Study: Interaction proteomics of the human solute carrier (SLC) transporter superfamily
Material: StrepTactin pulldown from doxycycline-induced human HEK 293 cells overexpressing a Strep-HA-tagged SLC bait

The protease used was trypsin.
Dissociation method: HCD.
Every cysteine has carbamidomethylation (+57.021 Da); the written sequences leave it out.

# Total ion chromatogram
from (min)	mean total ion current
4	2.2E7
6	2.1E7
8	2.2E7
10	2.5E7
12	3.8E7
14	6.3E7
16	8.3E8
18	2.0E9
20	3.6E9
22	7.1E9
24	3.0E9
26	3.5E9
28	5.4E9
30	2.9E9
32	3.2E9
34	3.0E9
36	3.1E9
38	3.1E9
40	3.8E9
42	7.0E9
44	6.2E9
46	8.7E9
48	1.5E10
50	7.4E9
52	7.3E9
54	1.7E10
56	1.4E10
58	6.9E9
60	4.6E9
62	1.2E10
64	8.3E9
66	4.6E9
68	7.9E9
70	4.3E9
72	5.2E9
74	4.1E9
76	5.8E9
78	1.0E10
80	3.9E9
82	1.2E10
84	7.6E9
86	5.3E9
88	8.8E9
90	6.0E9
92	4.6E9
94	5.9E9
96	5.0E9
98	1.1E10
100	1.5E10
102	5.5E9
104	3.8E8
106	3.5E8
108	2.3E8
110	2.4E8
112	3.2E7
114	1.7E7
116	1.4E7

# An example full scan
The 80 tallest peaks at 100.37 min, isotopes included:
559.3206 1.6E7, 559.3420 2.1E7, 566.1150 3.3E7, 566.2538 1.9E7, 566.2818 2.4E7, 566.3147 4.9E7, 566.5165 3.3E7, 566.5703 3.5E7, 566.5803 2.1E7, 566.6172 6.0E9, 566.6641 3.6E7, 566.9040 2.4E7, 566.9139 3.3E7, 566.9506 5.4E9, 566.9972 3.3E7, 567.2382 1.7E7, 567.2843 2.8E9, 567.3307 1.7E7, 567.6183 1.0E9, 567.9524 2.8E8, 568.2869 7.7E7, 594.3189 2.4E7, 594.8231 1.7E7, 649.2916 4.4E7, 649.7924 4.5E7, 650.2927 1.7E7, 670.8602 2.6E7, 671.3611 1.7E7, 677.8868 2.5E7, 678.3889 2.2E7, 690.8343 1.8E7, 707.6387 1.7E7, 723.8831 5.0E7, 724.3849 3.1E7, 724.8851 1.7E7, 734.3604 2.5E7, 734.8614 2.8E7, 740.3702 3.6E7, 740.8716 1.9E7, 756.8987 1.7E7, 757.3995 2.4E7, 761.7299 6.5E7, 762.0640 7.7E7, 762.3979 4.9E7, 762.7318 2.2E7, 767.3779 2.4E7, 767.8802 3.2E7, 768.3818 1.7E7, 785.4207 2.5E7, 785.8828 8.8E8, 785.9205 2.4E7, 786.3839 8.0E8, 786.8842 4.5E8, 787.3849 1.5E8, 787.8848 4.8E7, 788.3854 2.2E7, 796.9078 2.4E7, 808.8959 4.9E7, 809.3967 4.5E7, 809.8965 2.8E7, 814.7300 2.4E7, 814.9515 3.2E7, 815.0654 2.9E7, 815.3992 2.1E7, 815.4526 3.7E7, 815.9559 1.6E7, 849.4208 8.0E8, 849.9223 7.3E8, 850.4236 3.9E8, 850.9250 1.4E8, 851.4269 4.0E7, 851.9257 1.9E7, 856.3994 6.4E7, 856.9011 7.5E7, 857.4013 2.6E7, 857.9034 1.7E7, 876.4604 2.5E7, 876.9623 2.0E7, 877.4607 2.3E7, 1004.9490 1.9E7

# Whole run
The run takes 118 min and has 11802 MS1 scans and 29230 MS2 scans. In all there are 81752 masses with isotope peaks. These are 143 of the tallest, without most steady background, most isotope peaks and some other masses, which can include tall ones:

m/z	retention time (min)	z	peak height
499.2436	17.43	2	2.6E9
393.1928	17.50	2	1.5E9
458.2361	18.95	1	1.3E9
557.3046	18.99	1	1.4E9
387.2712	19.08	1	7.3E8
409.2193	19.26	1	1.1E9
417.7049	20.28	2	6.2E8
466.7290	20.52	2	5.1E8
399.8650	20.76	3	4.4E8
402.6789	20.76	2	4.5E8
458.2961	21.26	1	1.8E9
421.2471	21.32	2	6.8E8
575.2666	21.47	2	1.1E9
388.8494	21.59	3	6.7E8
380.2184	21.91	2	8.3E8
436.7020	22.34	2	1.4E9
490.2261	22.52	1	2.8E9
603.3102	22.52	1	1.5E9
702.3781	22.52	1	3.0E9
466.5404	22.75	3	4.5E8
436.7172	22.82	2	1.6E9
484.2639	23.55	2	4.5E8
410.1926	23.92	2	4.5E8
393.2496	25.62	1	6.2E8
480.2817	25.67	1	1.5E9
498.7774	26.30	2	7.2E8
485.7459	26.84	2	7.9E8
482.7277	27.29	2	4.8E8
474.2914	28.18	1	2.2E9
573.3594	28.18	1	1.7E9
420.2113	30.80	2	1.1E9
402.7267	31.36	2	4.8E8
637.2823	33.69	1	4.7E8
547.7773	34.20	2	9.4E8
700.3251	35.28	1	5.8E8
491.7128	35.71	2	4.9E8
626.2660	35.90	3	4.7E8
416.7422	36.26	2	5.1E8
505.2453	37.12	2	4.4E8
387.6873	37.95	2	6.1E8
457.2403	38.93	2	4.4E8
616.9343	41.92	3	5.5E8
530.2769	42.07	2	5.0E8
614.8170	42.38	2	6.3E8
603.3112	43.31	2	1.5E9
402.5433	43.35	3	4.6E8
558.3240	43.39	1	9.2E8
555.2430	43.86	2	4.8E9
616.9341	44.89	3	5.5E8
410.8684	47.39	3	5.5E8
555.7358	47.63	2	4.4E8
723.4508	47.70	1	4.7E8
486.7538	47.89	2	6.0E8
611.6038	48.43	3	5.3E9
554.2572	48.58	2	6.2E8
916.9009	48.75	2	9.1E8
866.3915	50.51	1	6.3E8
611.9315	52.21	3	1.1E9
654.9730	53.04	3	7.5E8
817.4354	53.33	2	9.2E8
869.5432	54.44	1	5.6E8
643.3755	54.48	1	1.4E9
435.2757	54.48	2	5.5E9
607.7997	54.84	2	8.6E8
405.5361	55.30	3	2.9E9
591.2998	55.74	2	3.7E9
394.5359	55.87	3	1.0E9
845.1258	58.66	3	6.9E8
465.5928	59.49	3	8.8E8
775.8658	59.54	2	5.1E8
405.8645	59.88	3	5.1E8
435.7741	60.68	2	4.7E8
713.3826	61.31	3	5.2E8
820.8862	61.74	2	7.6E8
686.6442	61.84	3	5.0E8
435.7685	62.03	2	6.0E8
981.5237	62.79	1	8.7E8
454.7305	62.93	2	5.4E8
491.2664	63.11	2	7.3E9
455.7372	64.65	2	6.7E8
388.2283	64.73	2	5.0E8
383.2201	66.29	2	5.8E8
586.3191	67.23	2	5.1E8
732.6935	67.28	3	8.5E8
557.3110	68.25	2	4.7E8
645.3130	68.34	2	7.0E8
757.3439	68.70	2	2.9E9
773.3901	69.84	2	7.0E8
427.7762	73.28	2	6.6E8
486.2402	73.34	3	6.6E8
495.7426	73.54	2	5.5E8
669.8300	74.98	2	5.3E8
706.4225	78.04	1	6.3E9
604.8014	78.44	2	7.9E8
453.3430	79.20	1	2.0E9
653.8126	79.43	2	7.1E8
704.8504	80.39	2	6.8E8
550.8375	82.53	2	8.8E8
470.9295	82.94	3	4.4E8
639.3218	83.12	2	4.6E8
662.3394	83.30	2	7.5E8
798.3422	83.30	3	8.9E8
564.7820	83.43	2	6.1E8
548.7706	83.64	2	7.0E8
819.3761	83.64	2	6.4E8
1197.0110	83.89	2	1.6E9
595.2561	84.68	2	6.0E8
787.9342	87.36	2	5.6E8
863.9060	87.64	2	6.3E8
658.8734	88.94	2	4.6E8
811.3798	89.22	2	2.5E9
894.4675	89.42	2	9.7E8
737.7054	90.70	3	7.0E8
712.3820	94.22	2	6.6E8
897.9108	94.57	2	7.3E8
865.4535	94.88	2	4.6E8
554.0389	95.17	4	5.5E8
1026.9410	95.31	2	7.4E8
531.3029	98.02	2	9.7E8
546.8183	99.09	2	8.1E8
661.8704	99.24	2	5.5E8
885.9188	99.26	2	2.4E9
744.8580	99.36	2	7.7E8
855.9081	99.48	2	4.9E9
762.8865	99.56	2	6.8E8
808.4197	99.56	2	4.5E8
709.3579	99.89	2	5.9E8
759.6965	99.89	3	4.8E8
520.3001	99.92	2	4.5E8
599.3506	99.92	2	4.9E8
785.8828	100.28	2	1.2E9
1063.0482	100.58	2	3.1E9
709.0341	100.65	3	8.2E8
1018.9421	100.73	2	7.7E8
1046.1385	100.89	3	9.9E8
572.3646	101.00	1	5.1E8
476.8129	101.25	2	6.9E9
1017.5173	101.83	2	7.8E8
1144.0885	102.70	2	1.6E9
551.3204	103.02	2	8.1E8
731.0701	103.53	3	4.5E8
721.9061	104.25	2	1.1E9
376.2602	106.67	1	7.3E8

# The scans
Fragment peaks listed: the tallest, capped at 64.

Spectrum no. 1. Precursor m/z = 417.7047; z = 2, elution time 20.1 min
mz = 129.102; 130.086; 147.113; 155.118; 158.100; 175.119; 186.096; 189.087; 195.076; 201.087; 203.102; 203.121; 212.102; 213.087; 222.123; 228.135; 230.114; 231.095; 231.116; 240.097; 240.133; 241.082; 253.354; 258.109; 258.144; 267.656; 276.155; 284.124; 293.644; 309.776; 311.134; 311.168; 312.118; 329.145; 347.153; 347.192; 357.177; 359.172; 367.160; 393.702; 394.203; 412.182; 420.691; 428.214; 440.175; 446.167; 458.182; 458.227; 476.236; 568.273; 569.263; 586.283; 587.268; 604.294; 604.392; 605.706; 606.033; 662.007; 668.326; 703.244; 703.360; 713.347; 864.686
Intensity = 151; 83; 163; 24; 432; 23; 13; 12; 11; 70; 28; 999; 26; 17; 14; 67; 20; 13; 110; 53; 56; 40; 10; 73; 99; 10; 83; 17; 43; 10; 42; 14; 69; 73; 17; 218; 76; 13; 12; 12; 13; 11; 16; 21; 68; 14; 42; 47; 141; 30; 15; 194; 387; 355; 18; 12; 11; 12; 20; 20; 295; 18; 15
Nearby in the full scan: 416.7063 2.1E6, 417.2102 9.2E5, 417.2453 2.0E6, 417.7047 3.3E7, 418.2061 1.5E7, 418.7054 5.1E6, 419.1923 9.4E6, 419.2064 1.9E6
Fragment annotation:
* 203.121 = a2
* 587.268 = y5-NH3
* 604.294 = y5
* 703.360 = y6
* 347.192 = y3
* 586.283 = y5-H2O
* 147.113 = y1
* 129.102 = y1-H2O
* 476.236 = y4
* 231.116 = b2
* 258.144 = y2-H2O
* 276.155 = y2
* 130.086 = y1-NH3
* 357.177 = internal VQE
* 329.145 = internal QEA
* 258.109 = internal QE
* 201.087 = internal EA
* 228.135 = internal VQ
* 240.097 = internal QE-H2O
* 458.227 = y4-H2O
* 293.644 = y5-H2O++
* 311.134 = internal QEA-H2O
* 428.214 = internal VQEA
* 230.114 = internal QE-CO
* 359.172 = b3
Interpretation: MVQEAEK, very high
Protein: Heat shock 70 kDa protein 1A (HSPA1A, P0DMV8) (or a close relative)

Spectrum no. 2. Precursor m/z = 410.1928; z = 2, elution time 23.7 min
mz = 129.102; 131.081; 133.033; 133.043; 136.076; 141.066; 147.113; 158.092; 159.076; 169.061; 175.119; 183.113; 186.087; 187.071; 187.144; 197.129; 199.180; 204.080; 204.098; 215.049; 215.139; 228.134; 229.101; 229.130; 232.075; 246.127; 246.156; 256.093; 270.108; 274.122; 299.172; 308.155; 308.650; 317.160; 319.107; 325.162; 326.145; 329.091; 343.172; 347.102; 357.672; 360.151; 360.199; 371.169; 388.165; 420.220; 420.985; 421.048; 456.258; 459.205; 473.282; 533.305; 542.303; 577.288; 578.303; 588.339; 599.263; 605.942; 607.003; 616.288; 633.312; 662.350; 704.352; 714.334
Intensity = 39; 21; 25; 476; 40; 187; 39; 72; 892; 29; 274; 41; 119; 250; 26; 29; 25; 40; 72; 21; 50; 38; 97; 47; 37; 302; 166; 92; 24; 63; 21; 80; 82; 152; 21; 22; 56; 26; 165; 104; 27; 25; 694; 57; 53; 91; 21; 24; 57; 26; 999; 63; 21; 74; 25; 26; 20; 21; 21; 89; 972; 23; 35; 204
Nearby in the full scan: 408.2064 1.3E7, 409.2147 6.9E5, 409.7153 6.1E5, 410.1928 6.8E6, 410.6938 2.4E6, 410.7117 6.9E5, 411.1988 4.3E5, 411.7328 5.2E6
Fragment annotation:
* 473.282 = y4
* 633.312 = y5
* 159.076 = a2
* 360.199 = y3
* 133.043 = imm(C(cam))
* 246.127 = internal CL-CO
* 175.119 = y1
* 187.071 = b2
* 246.156 = y2
* 343.172 = y3-NH3
* 317.160 = y5++
* 186.087 = internal NA
* 347.102 = b3
* 616.288 = y5-NH3
* 308.650 = y5-NH3++
* 158.092 = y1-NH3
* 274.122 = internal CL
* 456.258 = y4-NH3
* 388.165 = internal CLN
* 229.130 = y2-NH3
* 204.080 = internal AC-CO
* 228.134 = internal LN
* 232.075 = internal AC
* 704.352 = y6
* 169.061 = b2-H2O
* 329.091 = b3-H2O
* 459.205 = internal ACLN
* 299.172 = internal LNA
* 319.107 = a3
Interpretation: DACLNAR, very high
Protein: Sarcoplasmic/endoplasmic reticulum calcium ATPase 2 (ATP2A2, P16615)

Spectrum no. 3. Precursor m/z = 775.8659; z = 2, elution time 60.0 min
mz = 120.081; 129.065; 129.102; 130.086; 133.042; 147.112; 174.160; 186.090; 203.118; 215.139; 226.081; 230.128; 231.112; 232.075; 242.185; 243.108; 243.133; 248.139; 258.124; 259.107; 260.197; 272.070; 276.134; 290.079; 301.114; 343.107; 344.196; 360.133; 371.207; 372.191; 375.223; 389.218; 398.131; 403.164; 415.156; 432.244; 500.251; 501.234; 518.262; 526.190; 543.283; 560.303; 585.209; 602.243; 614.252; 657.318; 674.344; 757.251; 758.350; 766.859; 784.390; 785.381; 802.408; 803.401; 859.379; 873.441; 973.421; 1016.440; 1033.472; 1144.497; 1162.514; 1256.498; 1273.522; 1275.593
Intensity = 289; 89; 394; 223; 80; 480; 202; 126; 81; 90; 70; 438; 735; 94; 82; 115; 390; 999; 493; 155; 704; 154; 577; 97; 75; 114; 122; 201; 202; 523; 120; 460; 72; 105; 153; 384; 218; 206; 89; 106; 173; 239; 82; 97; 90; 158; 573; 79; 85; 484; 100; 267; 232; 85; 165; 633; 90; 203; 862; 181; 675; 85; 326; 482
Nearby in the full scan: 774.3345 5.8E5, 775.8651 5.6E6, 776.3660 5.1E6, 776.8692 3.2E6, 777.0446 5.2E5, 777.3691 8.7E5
Fragment annotation:
* 248.139 = a2
* 1033.472 = y9
* 260.197 = y2
* 1162.514 = y10
* 873.441 = y8
* 276.134 = b2
* 674.344 = y6
* 372.191 = b3-NH3
* 258.124 = b2-H2O
* 766.859 = precursor-H2O++
* 1275.593 = y11
* 147.112 = y1
* 389.218 = b3
* 129.102 = y1-H2O
* 243.133 = internal LE
* 432.244 = y4
* 1273.522 = b11-H2O
* 120.081 = imm(F)
* 785.381 = y7-NH3
* 560.303 = y5
* 802.408 = y7
* 130.086 = y1-NH3
* 500.251 = b4-H2O
* 501.234 = b4-NH3
* 1016.440 = y9-NH3
* 371.207 = b3-H2O
* 360.133 = internal CAQ
* 1144.497 = y10-H2O
* 859.379 = b7-H2O
* 657.318 = y6-NH3
* 259.107 = b2-NH3
* 272.070 = internal EC-H2O
* 415.156 = internal NQGD
* 375.223 = y3
* 243.108 = internal QN
* 403.164 = internal LEC
* 784.390 = y7-H2O
* 290.079 = internal EC
* 232.075 = internal CA
* 973.421 = b8-H2O
* 215.139 = internal LE-CO
* 518.262 = b4
* 242.185 = y2-H2O
* 133.042 = imm(C(cam))
* 301.114 = internal QGD
Interpretation: QFLECAQNQGDIK, very high
Protein: Coiled-coil-helix-coiled-coil-helix domain-containing protein 2 (CHCHD2, Q9Y6H1) (or a close relative)

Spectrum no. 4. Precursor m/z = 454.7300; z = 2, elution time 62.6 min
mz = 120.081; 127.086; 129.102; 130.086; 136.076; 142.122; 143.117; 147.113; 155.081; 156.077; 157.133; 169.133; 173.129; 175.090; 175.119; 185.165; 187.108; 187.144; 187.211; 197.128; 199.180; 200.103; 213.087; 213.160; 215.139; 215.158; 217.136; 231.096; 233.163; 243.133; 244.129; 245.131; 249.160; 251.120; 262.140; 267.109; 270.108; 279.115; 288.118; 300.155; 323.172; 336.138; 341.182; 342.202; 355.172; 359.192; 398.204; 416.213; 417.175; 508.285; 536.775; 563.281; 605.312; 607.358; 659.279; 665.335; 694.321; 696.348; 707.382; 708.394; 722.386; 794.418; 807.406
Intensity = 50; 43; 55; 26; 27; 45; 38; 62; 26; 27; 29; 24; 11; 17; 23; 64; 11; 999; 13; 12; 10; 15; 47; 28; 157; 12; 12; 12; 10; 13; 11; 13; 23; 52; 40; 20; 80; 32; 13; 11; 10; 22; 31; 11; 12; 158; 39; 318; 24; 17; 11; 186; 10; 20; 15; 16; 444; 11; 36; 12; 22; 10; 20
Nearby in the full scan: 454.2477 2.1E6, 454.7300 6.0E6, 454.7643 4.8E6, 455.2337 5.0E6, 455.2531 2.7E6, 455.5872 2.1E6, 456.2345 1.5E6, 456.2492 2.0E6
Fragment annotation:
* 187.144 = a2
* 694.321 = y6
* 416.213 = y4
* 563.281 = y5
* 359.192 = y3
* 215.139 = b2
* 270.108 = internal GPD
* 147.113 = y1
* 129.102 = y1-H2O
* 251.120 = internal MF-CO
* 120.081 = imm(F)
* 213.087 = internal PD
* 127.086 = internal GP-CO
* 262.140 = y2
* 398.204 = y4-H2O
* 279.115 = internal MF
* 341.182 = y3-H2O
* 155.081 = internal GP
* 130.086 = y1-NH3
* 417.175 = internal FGPD
* 336.138 = internal MFG
* 807.406 = y7
* 245.131 = internal IM
* 197.128 = b2-H2O
* 217.136 = internal IM-CO
* 244.129 = y2-H2O
Interpretation: TIMFGPDK, very high
Protein: Calnexin (CANX, P27824)

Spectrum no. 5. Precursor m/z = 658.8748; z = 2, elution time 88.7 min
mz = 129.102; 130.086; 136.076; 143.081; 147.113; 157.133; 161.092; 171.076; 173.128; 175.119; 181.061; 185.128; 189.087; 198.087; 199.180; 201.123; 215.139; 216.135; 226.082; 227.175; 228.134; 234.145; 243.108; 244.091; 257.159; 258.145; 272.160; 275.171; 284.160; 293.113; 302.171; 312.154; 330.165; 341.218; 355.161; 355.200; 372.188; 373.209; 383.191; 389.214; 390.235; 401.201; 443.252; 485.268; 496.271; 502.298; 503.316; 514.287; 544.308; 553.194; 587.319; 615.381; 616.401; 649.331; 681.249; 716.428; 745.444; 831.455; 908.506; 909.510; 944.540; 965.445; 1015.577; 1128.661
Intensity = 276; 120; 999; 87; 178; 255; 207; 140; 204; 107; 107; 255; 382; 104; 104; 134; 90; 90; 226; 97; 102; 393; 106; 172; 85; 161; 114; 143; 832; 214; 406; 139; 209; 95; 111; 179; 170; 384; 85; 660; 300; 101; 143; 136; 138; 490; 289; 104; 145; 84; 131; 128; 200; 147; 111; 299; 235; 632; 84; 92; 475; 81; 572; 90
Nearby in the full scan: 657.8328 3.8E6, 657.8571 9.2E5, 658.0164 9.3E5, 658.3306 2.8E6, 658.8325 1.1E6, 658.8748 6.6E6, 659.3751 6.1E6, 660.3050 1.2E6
Fragment annotation:
* 284.160 = b3-H2O
* 389.214 = y3
* 831.455 = y7
* 1015.577 = y9
* 502.298 = y4
* 944.540 = y8
* 302.171 = b3
* 373.209 = b4
* 189.087 = b2
* 716.428 = y6
* 129.102 = y1-H2O
* 185.128 = internal IA
* 157.133 = internal IA-CO
* 330.165 = internal IDT
* 161.092 = a2
* 173.128 = internal SI-CO
* 355.200 = b4-H2O
* 147.113 = y1
* 372.188 = y3-NH3
* 258.145 = y2-NH3
* 275.171 = y2
* 443.252 = internal IDTI
* 171.076 = b2-H2O
* 312.154 = internal IDT-H2O
* 485.268 = y4-NH3
* 201.123 = internal SI
* 615.381 = y5
* 130.086 = y1-NH3
* 272.160 = internal SIA
* 243.108 = internal NQ
* 199.180 = internal II-CO
* 228.134 = internal IN
* 401.201 = internal AIDT
* 227.175 = internal II
* 341.218 = internal IIN
* 215.139 = internal TI
* 1128.661 = y10
* 257.159 = y2-H2O
Interpretation: TSIAIDTIINQK, very high
Protein: ATP synthase F(1) complex subunit alpha, mitochondrial (ATP5F1A, P25705)
Apparently also in the isolation window: QDYYEILGVSK, charge 2, m/z 657.83; its peaks: y2 234.145, b2 244.091, y4 390.235, y5 503.316, y6 616.401, y7 745.444, y8 908.506

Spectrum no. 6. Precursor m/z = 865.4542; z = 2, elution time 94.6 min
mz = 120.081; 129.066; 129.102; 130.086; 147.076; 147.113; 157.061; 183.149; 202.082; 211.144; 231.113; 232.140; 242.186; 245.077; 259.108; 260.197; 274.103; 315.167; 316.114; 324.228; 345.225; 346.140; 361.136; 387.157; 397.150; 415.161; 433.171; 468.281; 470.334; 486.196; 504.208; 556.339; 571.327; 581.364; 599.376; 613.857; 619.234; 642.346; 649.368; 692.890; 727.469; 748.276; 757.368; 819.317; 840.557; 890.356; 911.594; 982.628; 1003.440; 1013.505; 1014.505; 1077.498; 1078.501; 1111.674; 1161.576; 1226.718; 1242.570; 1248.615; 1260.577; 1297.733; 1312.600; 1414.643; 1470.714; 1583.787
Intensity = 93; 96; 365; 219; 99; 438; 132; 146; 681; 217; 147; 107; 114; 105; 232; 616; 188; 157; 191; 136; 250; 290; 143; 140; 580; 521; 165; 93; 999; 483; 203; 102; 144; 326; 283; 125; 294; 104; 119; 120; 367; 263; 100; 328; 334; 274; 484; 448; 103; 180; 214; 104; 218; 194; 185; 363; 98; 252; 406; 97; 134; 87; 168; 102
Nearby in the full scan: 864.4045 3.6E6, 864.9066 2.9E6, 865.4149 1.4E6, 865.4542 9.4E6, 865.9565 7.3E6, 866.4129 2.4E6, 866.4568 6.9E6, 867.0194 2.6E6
Fragment annotation:
* 470.334 = y4
* 260.197 = y2
* 415.161 = b4-H2O
* 911.594 = y8
* 486.196 = b5-H2O
* 982.628 = y9
* 147.113 = y1
* 1260.577 = b12
* 727.469 = y6
* 129.102 = y1-H2O
* 840.557 = y7
* 819.317 = b8
* 581.364 = y5-H2O
* 619.234 = b6
* 346.140 = b3
* 599.376 = y5
* 890.356 = b9
* 748.276 = b7
* 259.108 = b2
* 130.086 = y1-NH3
* 211.144 = internal PI
* 504.208 = b5
* 1111.674 = y10
* 316.114 = internal ADE
* 274.103 = internal SAD
* 1470.714 = b14
* 433.171 = b4
* 231.113 = a2
* 183.149 = internal PI-CO
* 361.136 = internal SSAD
* 324.228 = internal PII
* 613.857 = y11++
* 692.890 = y13++
* 649.368 = y12++
* 242.186 = y2-H2O
* 245.077 = internal DE
* 1003.440 = b10
* 556.339 = y10++
* 1583.787 = b15
* 1242.570 = b12-H2O
* 1297.733 = y12
* 468.281 = internal LKEP
* 120.081 = imm(F)
Interpretation: (-17.03)-QFSSADEAALKEPIIK, very high
Protein: Methylcrotonoyl-CoA carboxylase beta chain, mitochondrial (MCCC2, Q9HCC0)

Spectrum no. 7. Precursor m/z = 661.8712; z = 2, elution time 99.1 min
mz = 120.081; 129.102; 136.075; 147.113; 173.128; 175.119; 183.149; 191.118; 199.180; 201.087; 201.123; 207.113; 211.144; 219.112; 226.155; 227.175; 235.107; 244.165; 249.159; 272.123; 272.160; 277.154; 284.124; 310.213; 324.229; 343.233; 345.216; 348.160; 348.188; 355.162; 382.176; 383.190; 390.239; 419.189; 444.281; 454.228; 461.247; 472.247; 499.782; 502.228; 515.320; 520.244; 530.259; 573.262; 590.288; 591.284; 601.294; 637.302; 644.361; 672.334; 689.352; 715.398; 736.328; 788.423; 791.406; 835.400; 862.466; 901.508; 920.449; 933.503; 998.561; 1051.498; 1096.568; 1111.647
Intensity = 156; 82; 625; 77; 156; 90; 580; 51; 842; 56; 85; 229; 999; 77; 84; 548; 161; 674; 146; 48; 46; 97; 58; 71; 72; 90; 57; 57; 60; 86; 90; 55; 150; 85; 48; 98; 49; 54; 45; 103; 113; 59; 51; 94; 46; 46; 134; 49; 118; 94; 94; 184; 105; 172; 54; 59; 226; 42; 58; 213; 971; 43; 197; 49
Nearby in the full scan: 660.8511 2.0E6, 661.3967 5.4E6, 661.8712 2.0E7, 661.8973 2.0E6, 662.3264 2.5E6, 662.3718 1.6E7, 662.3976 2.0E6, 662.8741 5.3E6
Fragment annotation:
* 199.180 = a2
* 244.165 = y2
* 136.075 = imm(Y)
* 227.175 = b2
* 207.113 = internal YA-CO
* 862.466 = y8
* 933.503 = y9
* 1096.568 = y10
* 715.398 = y7
* 235.107 = internal YA
* 173.128 = internal TV-CO
* 120.081 = imm(F)
* 390.239 = b3
* 249.159 = internal LY-CO
* 644.361 = y6
* 515.320 = y5
* 277.154 = internal LY
* 343.233 = y3
* 382.176 = internal YAF
* 201.123 = internal TV
* 419.189 = internal AFAE
* 226.155 = y2-H2O
* 129.102 = y1-H2O
* 147.113 = y1
* 219.112 = internal AF
* 348.188 = internal LYA
* 201.087 = internal AE
* 191.118 = internal AF-CO
* 272.123 = internal AEA
* 444.281 = y4
* 272.160 = internal ATV
Interpretation: LLYAFAEATVPK, very high
Protein: Propionyl-CoA carboxylase beta chain, mitochondrial (PCCB, P05166)

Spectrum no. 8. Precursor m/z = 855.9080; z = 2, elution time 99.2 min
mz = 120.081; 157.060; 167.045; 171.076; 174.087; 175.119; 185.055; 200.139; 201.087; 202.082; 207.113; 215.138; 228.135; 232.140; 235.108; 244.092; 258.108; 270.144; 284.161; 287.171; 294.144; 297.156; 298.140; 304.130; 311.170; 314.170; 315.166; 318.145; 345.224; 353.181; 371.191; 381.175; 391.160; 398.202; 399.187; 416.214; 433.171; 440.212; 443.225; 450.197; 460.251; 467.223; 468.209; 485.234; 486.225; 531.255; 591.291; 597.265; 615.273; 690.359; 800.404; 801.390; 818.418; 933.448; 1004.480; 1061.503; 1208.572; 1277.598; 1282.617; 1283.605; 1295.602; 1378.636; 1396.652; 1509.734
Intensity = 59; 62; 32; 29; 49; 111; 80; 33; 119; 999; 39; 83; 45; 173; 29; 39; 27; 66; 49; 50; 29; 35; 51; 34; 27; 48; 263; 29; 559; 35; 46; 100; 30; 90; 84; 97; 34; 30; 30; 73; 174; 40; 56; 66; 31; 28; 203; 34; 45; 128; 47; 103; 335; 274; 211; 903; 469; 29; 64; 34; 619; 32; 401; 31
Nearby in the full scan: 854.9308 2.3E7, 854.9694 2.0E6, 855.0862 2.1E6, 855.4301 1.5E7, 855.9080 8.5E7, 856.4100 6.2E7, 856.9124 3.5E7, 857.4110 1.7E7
Fragment annotation:
* 202.082 = b2
* 1061.503 = y10
* 1295.602 = y12
* 345.224 = y3
* 1208.572 = y11
* 1396.652 = y13
* 818.418 = y7
* 933.448 = y8
* 315.166 = b3
* 1004.480 = y9
* 591.291 = y5
* 460.251 = y4
* 232.140 = y2
* 690.359 = y6
* 175.119 = y1
* 801.390 = y7-NH3
* 416.214 = b4
* 398.202 = b4-H2O
* 399.187 = b4-NH3
* 215.138 = internal LT
* 185.055 = b2-NH3
* 485.234 = b5-H2O
* 120.081 = imm(F)
* 298.140 = b3-NH3
* 287.171 = a3
* 174.087 = a2
* 800.404 = y7-H2O
* 228.135 = internal NL
* 467.223 = y8++
* 207.113 = internal SF-CO
* 244.092 = internal DQ
* 297.156 = b3-H2O
* 200.139 = internal NL-CO
* 1378.636 = y13-H2O
* 1509.734 = y14
* 391.160 = internal FGAD
* 443.225 = y4-NH3
* 235.108 = internal SF
* 1277.598 = y12-H2O
* 531.255 = y10++
Interpretation: SNLTSFGADQVMDLGR, very high
Protein: Solute carrier family 15 member 3 (SLC15A3, Q8IY34)

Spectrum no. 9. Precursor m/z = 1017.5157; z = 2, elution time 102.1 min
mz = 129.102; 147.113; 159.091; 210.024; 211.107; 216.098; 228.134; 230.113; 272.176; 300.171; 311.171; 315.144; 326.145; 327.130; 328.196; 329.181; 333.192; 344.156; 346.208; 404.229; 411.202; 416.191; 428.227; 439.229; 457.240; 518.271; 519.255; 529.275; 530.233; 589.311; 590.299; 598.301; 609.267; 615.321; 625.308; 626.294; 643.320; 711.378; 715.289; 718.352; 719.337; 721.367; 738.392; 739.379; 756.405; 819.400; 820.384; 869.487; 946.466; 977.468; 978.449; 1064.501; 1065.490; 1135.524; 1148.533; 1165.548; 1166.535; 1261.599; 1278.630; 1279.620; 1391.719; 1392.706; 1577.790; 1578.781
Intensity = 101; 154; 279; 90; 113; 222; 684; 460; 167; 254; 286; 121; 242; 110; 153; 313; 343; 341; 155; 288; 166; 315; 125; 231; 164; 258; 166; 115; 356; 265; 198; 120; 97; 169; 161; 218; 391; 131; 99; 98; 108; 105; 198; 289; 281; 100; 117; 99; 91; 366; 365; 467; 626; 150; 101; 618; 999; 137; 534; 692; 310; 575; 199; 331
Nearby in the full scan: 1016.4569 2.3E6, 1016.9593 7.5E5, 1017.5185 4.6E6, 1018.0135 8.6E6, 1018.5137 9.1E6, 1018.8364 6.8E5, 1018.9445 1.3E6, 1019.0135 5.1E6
Fragment annotation:
* 228.134 = b2
* 1165.548 = y11
* 1278.630 = y12
* 1064.501 = y10
* 230.113 = internal TQ
* 643.320 = b5
* 977.468 = y9
* 530.233 = internal NTQW
* 333.192 = y2
* 344.156 = internal NTQ
* 1578.781 = y14 isotope
* 416.191 = internal TQW
* 329.181 = b3
* 1391.719 = y13
* 739.379 = b6-NH3
* 404.229 = y3
* 311.171 = b3-H2O
* 756.405 = b6
* 159.091 = imm(W)
* 589.311 = y5
* 518.271 = y4
* 300.171 = internal WL
* 326.145 = internal NTQ-H2O
* 439.229 = b4-H2O
* 216.098 = internal NT
* 626.294 = b5-NH3
* 1577.790 = y14
* 738.392 = b6-H2O
* 615.321 = a5
* 272.176 = internal WL-CO
* 457.240 = b4
* 625.308 = b5-H2O
* 147.113 = y1
* 1261.599 = y12-NH3
* 428.227 = internal QWL
* 315.144 = internal QW
* 529.275 = internal TQWL
* 211.107 = b2-NH3
* 129.102 = y1-H2O
* 819.400 = y7
* 869.487 = b7
* 718.352 = y6
Interpretation: INTQWLLTSGTTEANAWK, very high
Protein: Streptavidin (P22629, Streptomyces avidinii), a common contaminant

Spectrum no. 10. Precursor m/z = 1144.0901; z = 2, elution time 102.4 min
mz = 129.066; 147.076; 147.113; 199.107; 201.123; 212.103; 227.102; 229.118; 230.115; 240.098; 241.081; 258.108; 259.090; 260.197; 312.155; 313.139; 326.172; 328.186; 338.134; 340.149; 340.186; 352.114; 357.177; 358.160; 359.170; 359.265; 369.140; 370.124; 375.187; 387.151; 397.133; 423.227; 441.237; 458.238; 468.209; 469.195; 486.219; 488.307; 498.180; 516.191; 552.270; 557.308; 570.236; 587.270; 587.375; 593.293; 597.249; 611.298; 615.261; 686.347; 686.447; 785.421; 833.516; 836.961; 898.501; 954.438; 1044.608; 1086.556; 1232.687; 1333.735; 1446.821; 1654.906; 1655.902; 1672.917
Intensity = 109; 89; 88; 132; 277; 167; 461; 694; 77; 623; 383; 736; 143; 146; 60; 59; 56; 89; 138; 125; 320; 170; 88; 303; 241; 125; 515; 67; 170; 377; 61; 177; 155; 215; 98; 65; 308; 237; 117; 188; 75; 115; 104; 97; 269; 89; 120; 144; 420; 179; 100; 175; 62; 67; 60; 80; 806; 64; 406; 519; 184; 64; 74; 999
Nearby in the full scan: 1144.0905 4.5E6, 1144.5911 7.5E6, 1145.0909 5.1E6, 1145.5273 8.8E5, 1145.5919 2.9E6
Fragment annotation:
* 1672.917 = y15
* 1044.608 = y9
* 258.108 = internal EQ
* 229.118 = b2
* 240.098 = internal EQ-H2O
* 1333.735 = y12
* 369.140 = internal EEQ-H2O
* 227.102 = internal EP
* 615.261 = b5
* 1232.687 = y11
* 241.081 = internal EE-H2O
* 387.151 = internal EEQ
* 340.186 = internal PEL
* 486.219 = b4
* 358.160 = b3
* 201.123 = a2
* 587.375 = y5
* 359.170 = internal PNF
* 488.307 = y4
* 458.238 = internal PNFV
* 516.191 = internal EEQE
* 1446.821 = y13
* 686.347 = internal PNFVVE
* 212.103 = internal PN
* 441.237 = internal PELT
* 260.197 = y2
* 259.090 = internal EE
* 199.107 = internal TP
* 340.149 = b3-H2O
* 359.265 = y3
* 597.249 = b5-H2O
* 557.308 = internal PNFVV
* 686.447 = y6
* 468.209 = b4-H2O
* 587.270 = a5
* 328.186 = internal VVE
* 147.113 = y1
* 954.438 = b8
* 230.115 = internal EQ-CO
* 1655.902 = y15-H2O isotope
* 836.961 = y15++
* 469.195 = b4-NH3
* 1654.906 = y15-H2O
* 833.516 = y7
Interpretation: VEEQEPELTSTPNFVVEVIK, very high
Protein: Complement component 1 Q subcomponent-binding protein, mitochondrial (C1QBP, Q07021)

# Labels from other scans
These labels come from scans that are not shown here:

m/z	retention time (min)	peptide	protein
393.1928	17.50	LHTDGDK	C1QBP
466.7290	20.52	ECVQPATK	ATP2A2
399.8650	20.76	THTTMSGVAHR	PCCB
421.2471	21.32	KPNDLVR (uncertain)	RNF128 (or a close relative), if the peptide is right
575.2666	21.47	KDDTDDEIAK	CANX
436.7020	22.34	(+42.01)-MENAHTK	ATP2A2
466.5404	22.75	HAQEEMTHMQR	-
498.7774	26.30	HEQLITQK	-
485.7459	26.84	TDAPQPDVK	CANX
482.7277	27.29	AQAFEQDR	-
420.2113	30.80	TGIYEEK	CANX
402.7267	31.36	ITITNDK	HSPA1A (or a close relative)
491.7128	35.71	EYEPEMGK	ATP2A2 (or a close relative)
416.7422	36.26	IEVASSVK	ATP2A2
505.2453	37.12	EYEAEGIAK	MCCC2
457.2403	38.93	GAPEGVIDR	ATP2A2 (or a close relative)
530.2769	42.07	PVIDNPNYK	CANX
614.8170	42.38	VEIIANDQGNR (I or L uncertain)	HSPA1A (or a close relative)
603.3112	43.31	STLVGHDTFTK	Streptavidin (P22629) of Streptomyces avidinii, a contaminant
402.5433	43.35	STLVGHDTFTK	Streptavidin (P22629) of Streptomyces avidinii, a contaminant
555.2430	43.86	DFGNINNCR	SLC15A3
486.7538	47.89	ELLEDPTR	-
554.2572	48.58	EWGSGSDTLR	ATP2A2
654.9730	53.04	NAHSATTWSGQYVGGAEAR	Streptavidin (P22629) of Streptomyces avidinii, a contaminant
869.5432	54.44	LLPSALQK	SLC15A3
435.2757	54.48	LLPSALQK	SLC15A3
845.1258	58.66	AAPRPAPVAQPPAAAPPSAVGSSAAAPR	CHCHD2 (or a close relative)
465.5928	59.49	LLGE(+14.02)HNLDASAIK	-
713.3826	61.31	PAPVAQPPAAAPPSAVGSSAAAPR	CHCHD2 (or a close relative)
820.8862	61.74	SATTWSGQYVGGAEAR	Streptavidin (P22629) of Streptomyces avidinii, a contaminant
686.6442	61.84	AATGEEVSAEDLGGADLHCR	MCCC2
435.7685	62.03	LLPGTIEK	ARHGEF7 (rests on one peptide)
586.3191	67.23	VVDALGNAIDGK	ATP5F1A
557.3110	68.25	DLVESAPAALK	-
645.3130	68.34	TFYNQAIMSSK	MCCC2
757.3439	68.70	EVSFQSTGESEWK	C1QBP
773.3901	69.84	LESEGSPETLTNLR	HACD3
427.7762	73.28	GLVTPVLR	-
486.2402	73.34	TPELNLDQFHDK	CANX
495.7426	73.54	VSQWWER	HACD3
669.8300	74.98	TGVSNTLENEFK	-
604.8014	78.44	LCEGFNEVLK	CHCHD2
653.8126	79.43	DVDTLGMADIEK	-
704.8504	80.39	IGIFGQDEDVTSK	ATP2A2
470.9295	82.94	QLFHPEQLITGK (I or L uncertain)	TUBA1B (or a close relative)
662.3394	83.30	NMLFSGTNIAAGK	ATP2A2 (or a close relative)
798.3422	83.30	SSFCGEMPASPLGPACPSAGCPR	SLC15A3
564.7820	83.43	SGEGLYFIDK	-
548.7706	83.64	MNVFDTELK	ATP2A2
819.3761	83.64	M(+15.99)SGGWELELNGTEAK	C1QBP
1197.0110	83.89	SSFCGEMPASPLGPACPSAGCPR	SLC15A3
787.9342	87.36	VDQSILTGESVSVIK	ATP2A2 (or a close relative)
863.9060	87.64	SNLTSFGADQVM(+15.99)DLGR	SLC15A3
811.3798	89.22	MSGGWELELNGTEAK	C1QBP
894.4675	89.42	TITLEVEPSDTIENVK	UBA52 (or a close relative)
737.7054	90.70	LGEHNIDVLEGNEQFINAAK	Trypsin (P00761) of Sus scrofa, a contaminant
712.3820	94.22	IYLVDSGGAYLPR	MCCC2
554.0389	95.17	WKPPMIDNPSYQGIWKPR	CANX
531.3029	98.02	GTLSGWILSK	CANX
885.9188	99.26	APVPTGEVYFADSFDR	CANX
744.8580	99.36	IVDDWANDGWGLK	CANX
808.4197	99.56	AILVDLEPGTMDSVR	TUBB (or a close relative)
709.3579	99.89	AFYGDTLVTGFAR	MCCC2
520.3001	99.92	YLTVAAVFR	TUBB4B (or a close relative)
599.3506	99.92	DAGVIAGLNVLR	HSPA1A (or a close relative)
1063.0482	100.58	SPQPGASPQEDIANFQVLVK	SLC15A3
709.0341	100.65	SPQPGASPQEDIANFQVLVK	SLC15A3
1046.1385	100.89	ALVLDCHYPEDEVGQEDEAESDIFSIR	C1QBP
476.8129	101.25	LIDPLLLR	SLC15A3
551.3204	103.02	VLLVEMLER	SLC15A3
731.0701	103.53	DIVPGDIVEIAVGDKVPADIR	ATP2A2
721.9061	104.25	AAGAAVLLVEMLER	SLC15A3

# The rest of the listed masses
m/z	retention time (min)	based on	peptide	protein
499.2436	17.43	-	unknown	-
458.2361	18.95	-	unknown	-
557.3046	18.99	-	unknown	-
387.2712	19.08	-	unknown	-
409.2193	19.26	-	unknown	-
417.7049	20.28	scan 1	MVQEAEK	HSPA1A (or a close relative)
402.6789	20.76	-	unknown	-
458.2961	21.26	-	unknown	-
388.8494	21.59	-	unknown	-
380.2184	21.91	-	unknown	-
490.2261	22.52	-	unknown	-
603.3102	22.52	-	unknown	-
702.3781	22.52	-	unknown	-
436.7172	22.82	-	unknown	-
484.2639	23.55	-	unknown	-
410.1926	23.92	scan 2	DACLNAR	ATP2A2
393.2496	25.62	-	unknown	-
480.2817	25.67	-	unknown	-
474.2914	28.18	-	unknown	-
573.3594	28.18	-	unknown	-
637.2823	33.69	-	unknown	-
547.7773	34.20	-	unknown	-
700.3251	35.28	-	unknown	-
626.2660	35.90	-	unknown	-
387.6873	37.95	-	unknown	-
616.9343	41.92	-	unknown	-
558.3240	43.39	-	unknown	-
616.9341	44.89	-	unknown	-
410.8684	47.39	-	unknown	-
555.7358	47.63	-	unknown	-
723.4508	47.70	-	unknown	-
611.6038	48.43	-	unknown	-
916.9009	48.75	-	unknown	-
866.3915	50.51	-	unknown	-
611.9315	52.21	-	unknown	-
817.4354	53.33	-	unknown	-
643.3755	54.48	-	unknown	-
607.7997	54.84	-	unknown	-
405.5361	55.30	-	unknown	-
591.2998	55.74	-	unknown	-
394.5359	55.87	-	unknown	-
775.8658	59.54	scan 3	QFLECAQNQGDIK	CHCHD2 (or a close relative)
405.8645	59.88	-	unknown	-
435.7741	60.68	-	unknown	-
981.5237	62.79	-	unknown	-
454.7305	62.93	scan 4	TIMFGPDK	CANX
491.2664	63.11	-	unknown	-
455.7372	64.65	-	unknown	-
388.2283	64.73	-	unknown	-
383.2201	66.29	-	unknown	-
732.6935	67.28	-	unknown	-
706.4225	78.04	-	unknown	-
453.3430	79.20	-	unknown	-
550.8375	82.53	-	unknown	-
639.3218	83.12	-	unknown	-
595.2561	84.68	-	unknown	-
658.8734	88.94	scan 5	TSIAIDTIINQK	ATP5F1A
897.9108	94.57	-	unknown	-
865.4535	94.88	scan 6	(-17.03)-QFSSADEAALKEPIIK	MCCC2
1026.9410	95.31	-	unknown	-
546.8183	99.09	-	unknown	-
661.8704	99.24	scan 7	LLYAFAEATVPK	PCCB
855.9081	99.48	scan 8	SNLTSFGADQVMDLGR	SLC15A3
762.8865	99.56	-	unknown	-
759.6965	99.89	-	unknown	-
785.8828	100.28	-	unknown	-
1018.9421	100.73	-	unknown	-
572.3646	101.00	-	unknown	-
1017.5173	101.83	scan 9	INTQWLLTSGTTEANAWK	Streptavidin (P22629) of Streptomyces avidinii, a contaminant
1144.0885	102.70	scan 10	VEEQEPELTSTPNFVVEVIK	C1QBP
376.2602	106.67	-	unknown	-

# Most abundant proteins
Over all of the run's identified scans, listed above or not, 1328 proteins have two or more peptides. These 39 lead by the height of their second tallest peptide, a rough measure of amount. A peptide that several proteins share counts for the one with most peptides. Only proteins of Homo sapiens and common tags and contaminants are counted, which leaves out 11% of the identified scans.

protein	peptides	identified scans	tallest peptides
Solute carrier family 15 member 3 (SLC15A3, Q8IY34)	65	259	6.9E9 5.5E9 4.9E9
Complement component 1 Q subcomponent-binding protein, mitochondrial (C1QBP, Q07021)	43	163	6.0E9 3.9E9 2.9E9
Calnexin (CANX, P27824)	58	144	2.4E9 1.9E9 1.6E9
Ubiquitin-ribosomal protein eL40 fusion protein (UBA52, P62987)	7	30	1.3E9 9.7E8 5.5E8
Streptavidin (P22629, Streptomyces avidinii), a common contaminant	15	47	1.5E9 7.8E8 7.6E8
Sarcoplasmic/endoplasmic reticulum calcium ATPase 2 (ATP2A2, P16615)	67	196	1.4E9 7.5E8 7.0E8
Trypsin (P00761, Sus scrofa), a common contaminant	6	19	1.8E9 7.0E8 6.7E8
Coiled-coil-helix-coiled-coil-helix domain-containing protein 2 (CHCHD2, Q9Y6H1)	7	28	7.9E8 6.9E8 5.2E8
Methylcrotonoyl-CoA carboxylase beta chain, mitochondrial (MCCC2, Q9HCC0)	45	102	7.0E8 6.6E8 5.9E8
Heat shock 70 kDa protein 1A (HSPA1A, P0DMV8)	42	75	6.5E8 6.3E8 6.2E8
Very-long-chain (3R)-3-hydroxyacyl-CoA dehydratase 3 (HACD3, Q9P035)	16	42	7.0E8 5.5E8 4.4E8
ATP synthase F(1) complex subunit alpha, mitochondrial (ATP5F1A, P25705)	37	71	5.1E8 4.6E8 3.9E8
Tubulin beta-4B chain (TUBB4B, P68371)	35	96	9.2E8 4.5E8 4.2E8
Propionyl-CoA carboxylase beta chain, mitochondrial (PCCB, P05166)	35	73	5.5E8 4.4E8 3.7E8
Tubulin alpha-1B chain (TUBA1B, P68363) (or a close relative)	25	48	4.4E8 4.3E8 4.2E8
ATP synthase F(1) complex subunit beta, mitochondrial (ATP5F1B, P06576)	28	68	4.0E8 3.9E8 3.4E8
Heat shock cognate 71 kDa protein (HSPA8, P11142)	29	65	5.4E8 3.0E8 2.6E8
Actin, cytoplasmic 1 (ACTB, P60709)	23	46	3.7E8 2.8E8 2.1E8
Delta(14)-sterol reductase LBR (LBR, Q14739)	18	30	2.8E8 2.6E8 2.3E8
Non-selective voltage-gated ion channel VDAC2 (VDAC2, P45880)	19	39	2.9E8 2.5E8 2.2E8
Tubulin beta chain (TUBB, P07437)	6	14	4.5E8 2.5E8 1.7E8
Large ribosomal subunit protein uL14 (RPL23, P62829)	11	17	2.5E8 2.3E8 2.1E8
Surfeit locus protein 4 (SURF4, O15260)	5	11	5.2E8 2.0E8 5.6E7
Sigma non-opioid intracellular receptor 1 (SIGMAR1, Q99720)	5	11	2.2E8 1.9E8 2.9E7
Mannosyl-oligosaccharide glucosidase (MOGS, Q13724)	40	78	2.3E8 1.8E8 1.6E8
Methylcrotonoyl-CoA carboxylase subunit alpha, mitochondrial (MCCC1, Q96RQ3)	33	71	1.9E8 1.7E8 1.7E8
Small ribosomal subunit protein uS13 (RPS18, P62269)	9	12	2.7E8 1.6E8 1.4E8
Acetyl-CoA carboxylase 1 (ACACA, Q13085)	115	195	1.6E8 1.5E8 1.5E8
Protein-L-isoaspartate(D-aspartate) O-methyltransferase (PCMT1, P22061)	18	28	1.5E8 1.4E8 1.1E8
Solute carrier family 25 member 3 (SLC25A3, Q00325)	14	23	2.7E8 1.4E8 1.3E8
Galectin-3 (LGALS3, P17931)	9	21	1.8E8 1.4E8 1.3E8
Elongation factor 1-alpha 1 (EEF1A1, P68104) (or a close relative)	24	38	1.3E8 1.3E8 1.3E8
Translocating chain-associated membrane protein 1 (TRAM1, Q15629)	10	25	1.6E8 1.3E8 1.1E8
Nucleolar MIF4G domain-containing protein 1 (NOM1, Q5C9Z4)	35	51	1.3E8 1.2E8 1.0E8
Small ribosomal subunit protein eS27 (RPS27, P42677)	4	7	1.6E8 1.2E8 1.0E8
ATP synthase F(1) complex subunit delta, mitochondrial (ATP5F1D, P30049)	3	4	1.6E8 1.2E8 4.3E6
Stress-70 protein, mitochondrial (HSPA9, P38646)	29	42	1.5E8 1.1E8 1.1E8
5'-3' exonuclease PLD3 (PLD3, Q8IV08)	11	18	1.2E8 1.1E8 9.4E7
ATP synthase F(1) complex subunit gamma, mitochondrial (ATP5F1C, P36542)	11	16	1.2E8 1.1E8 1.1E8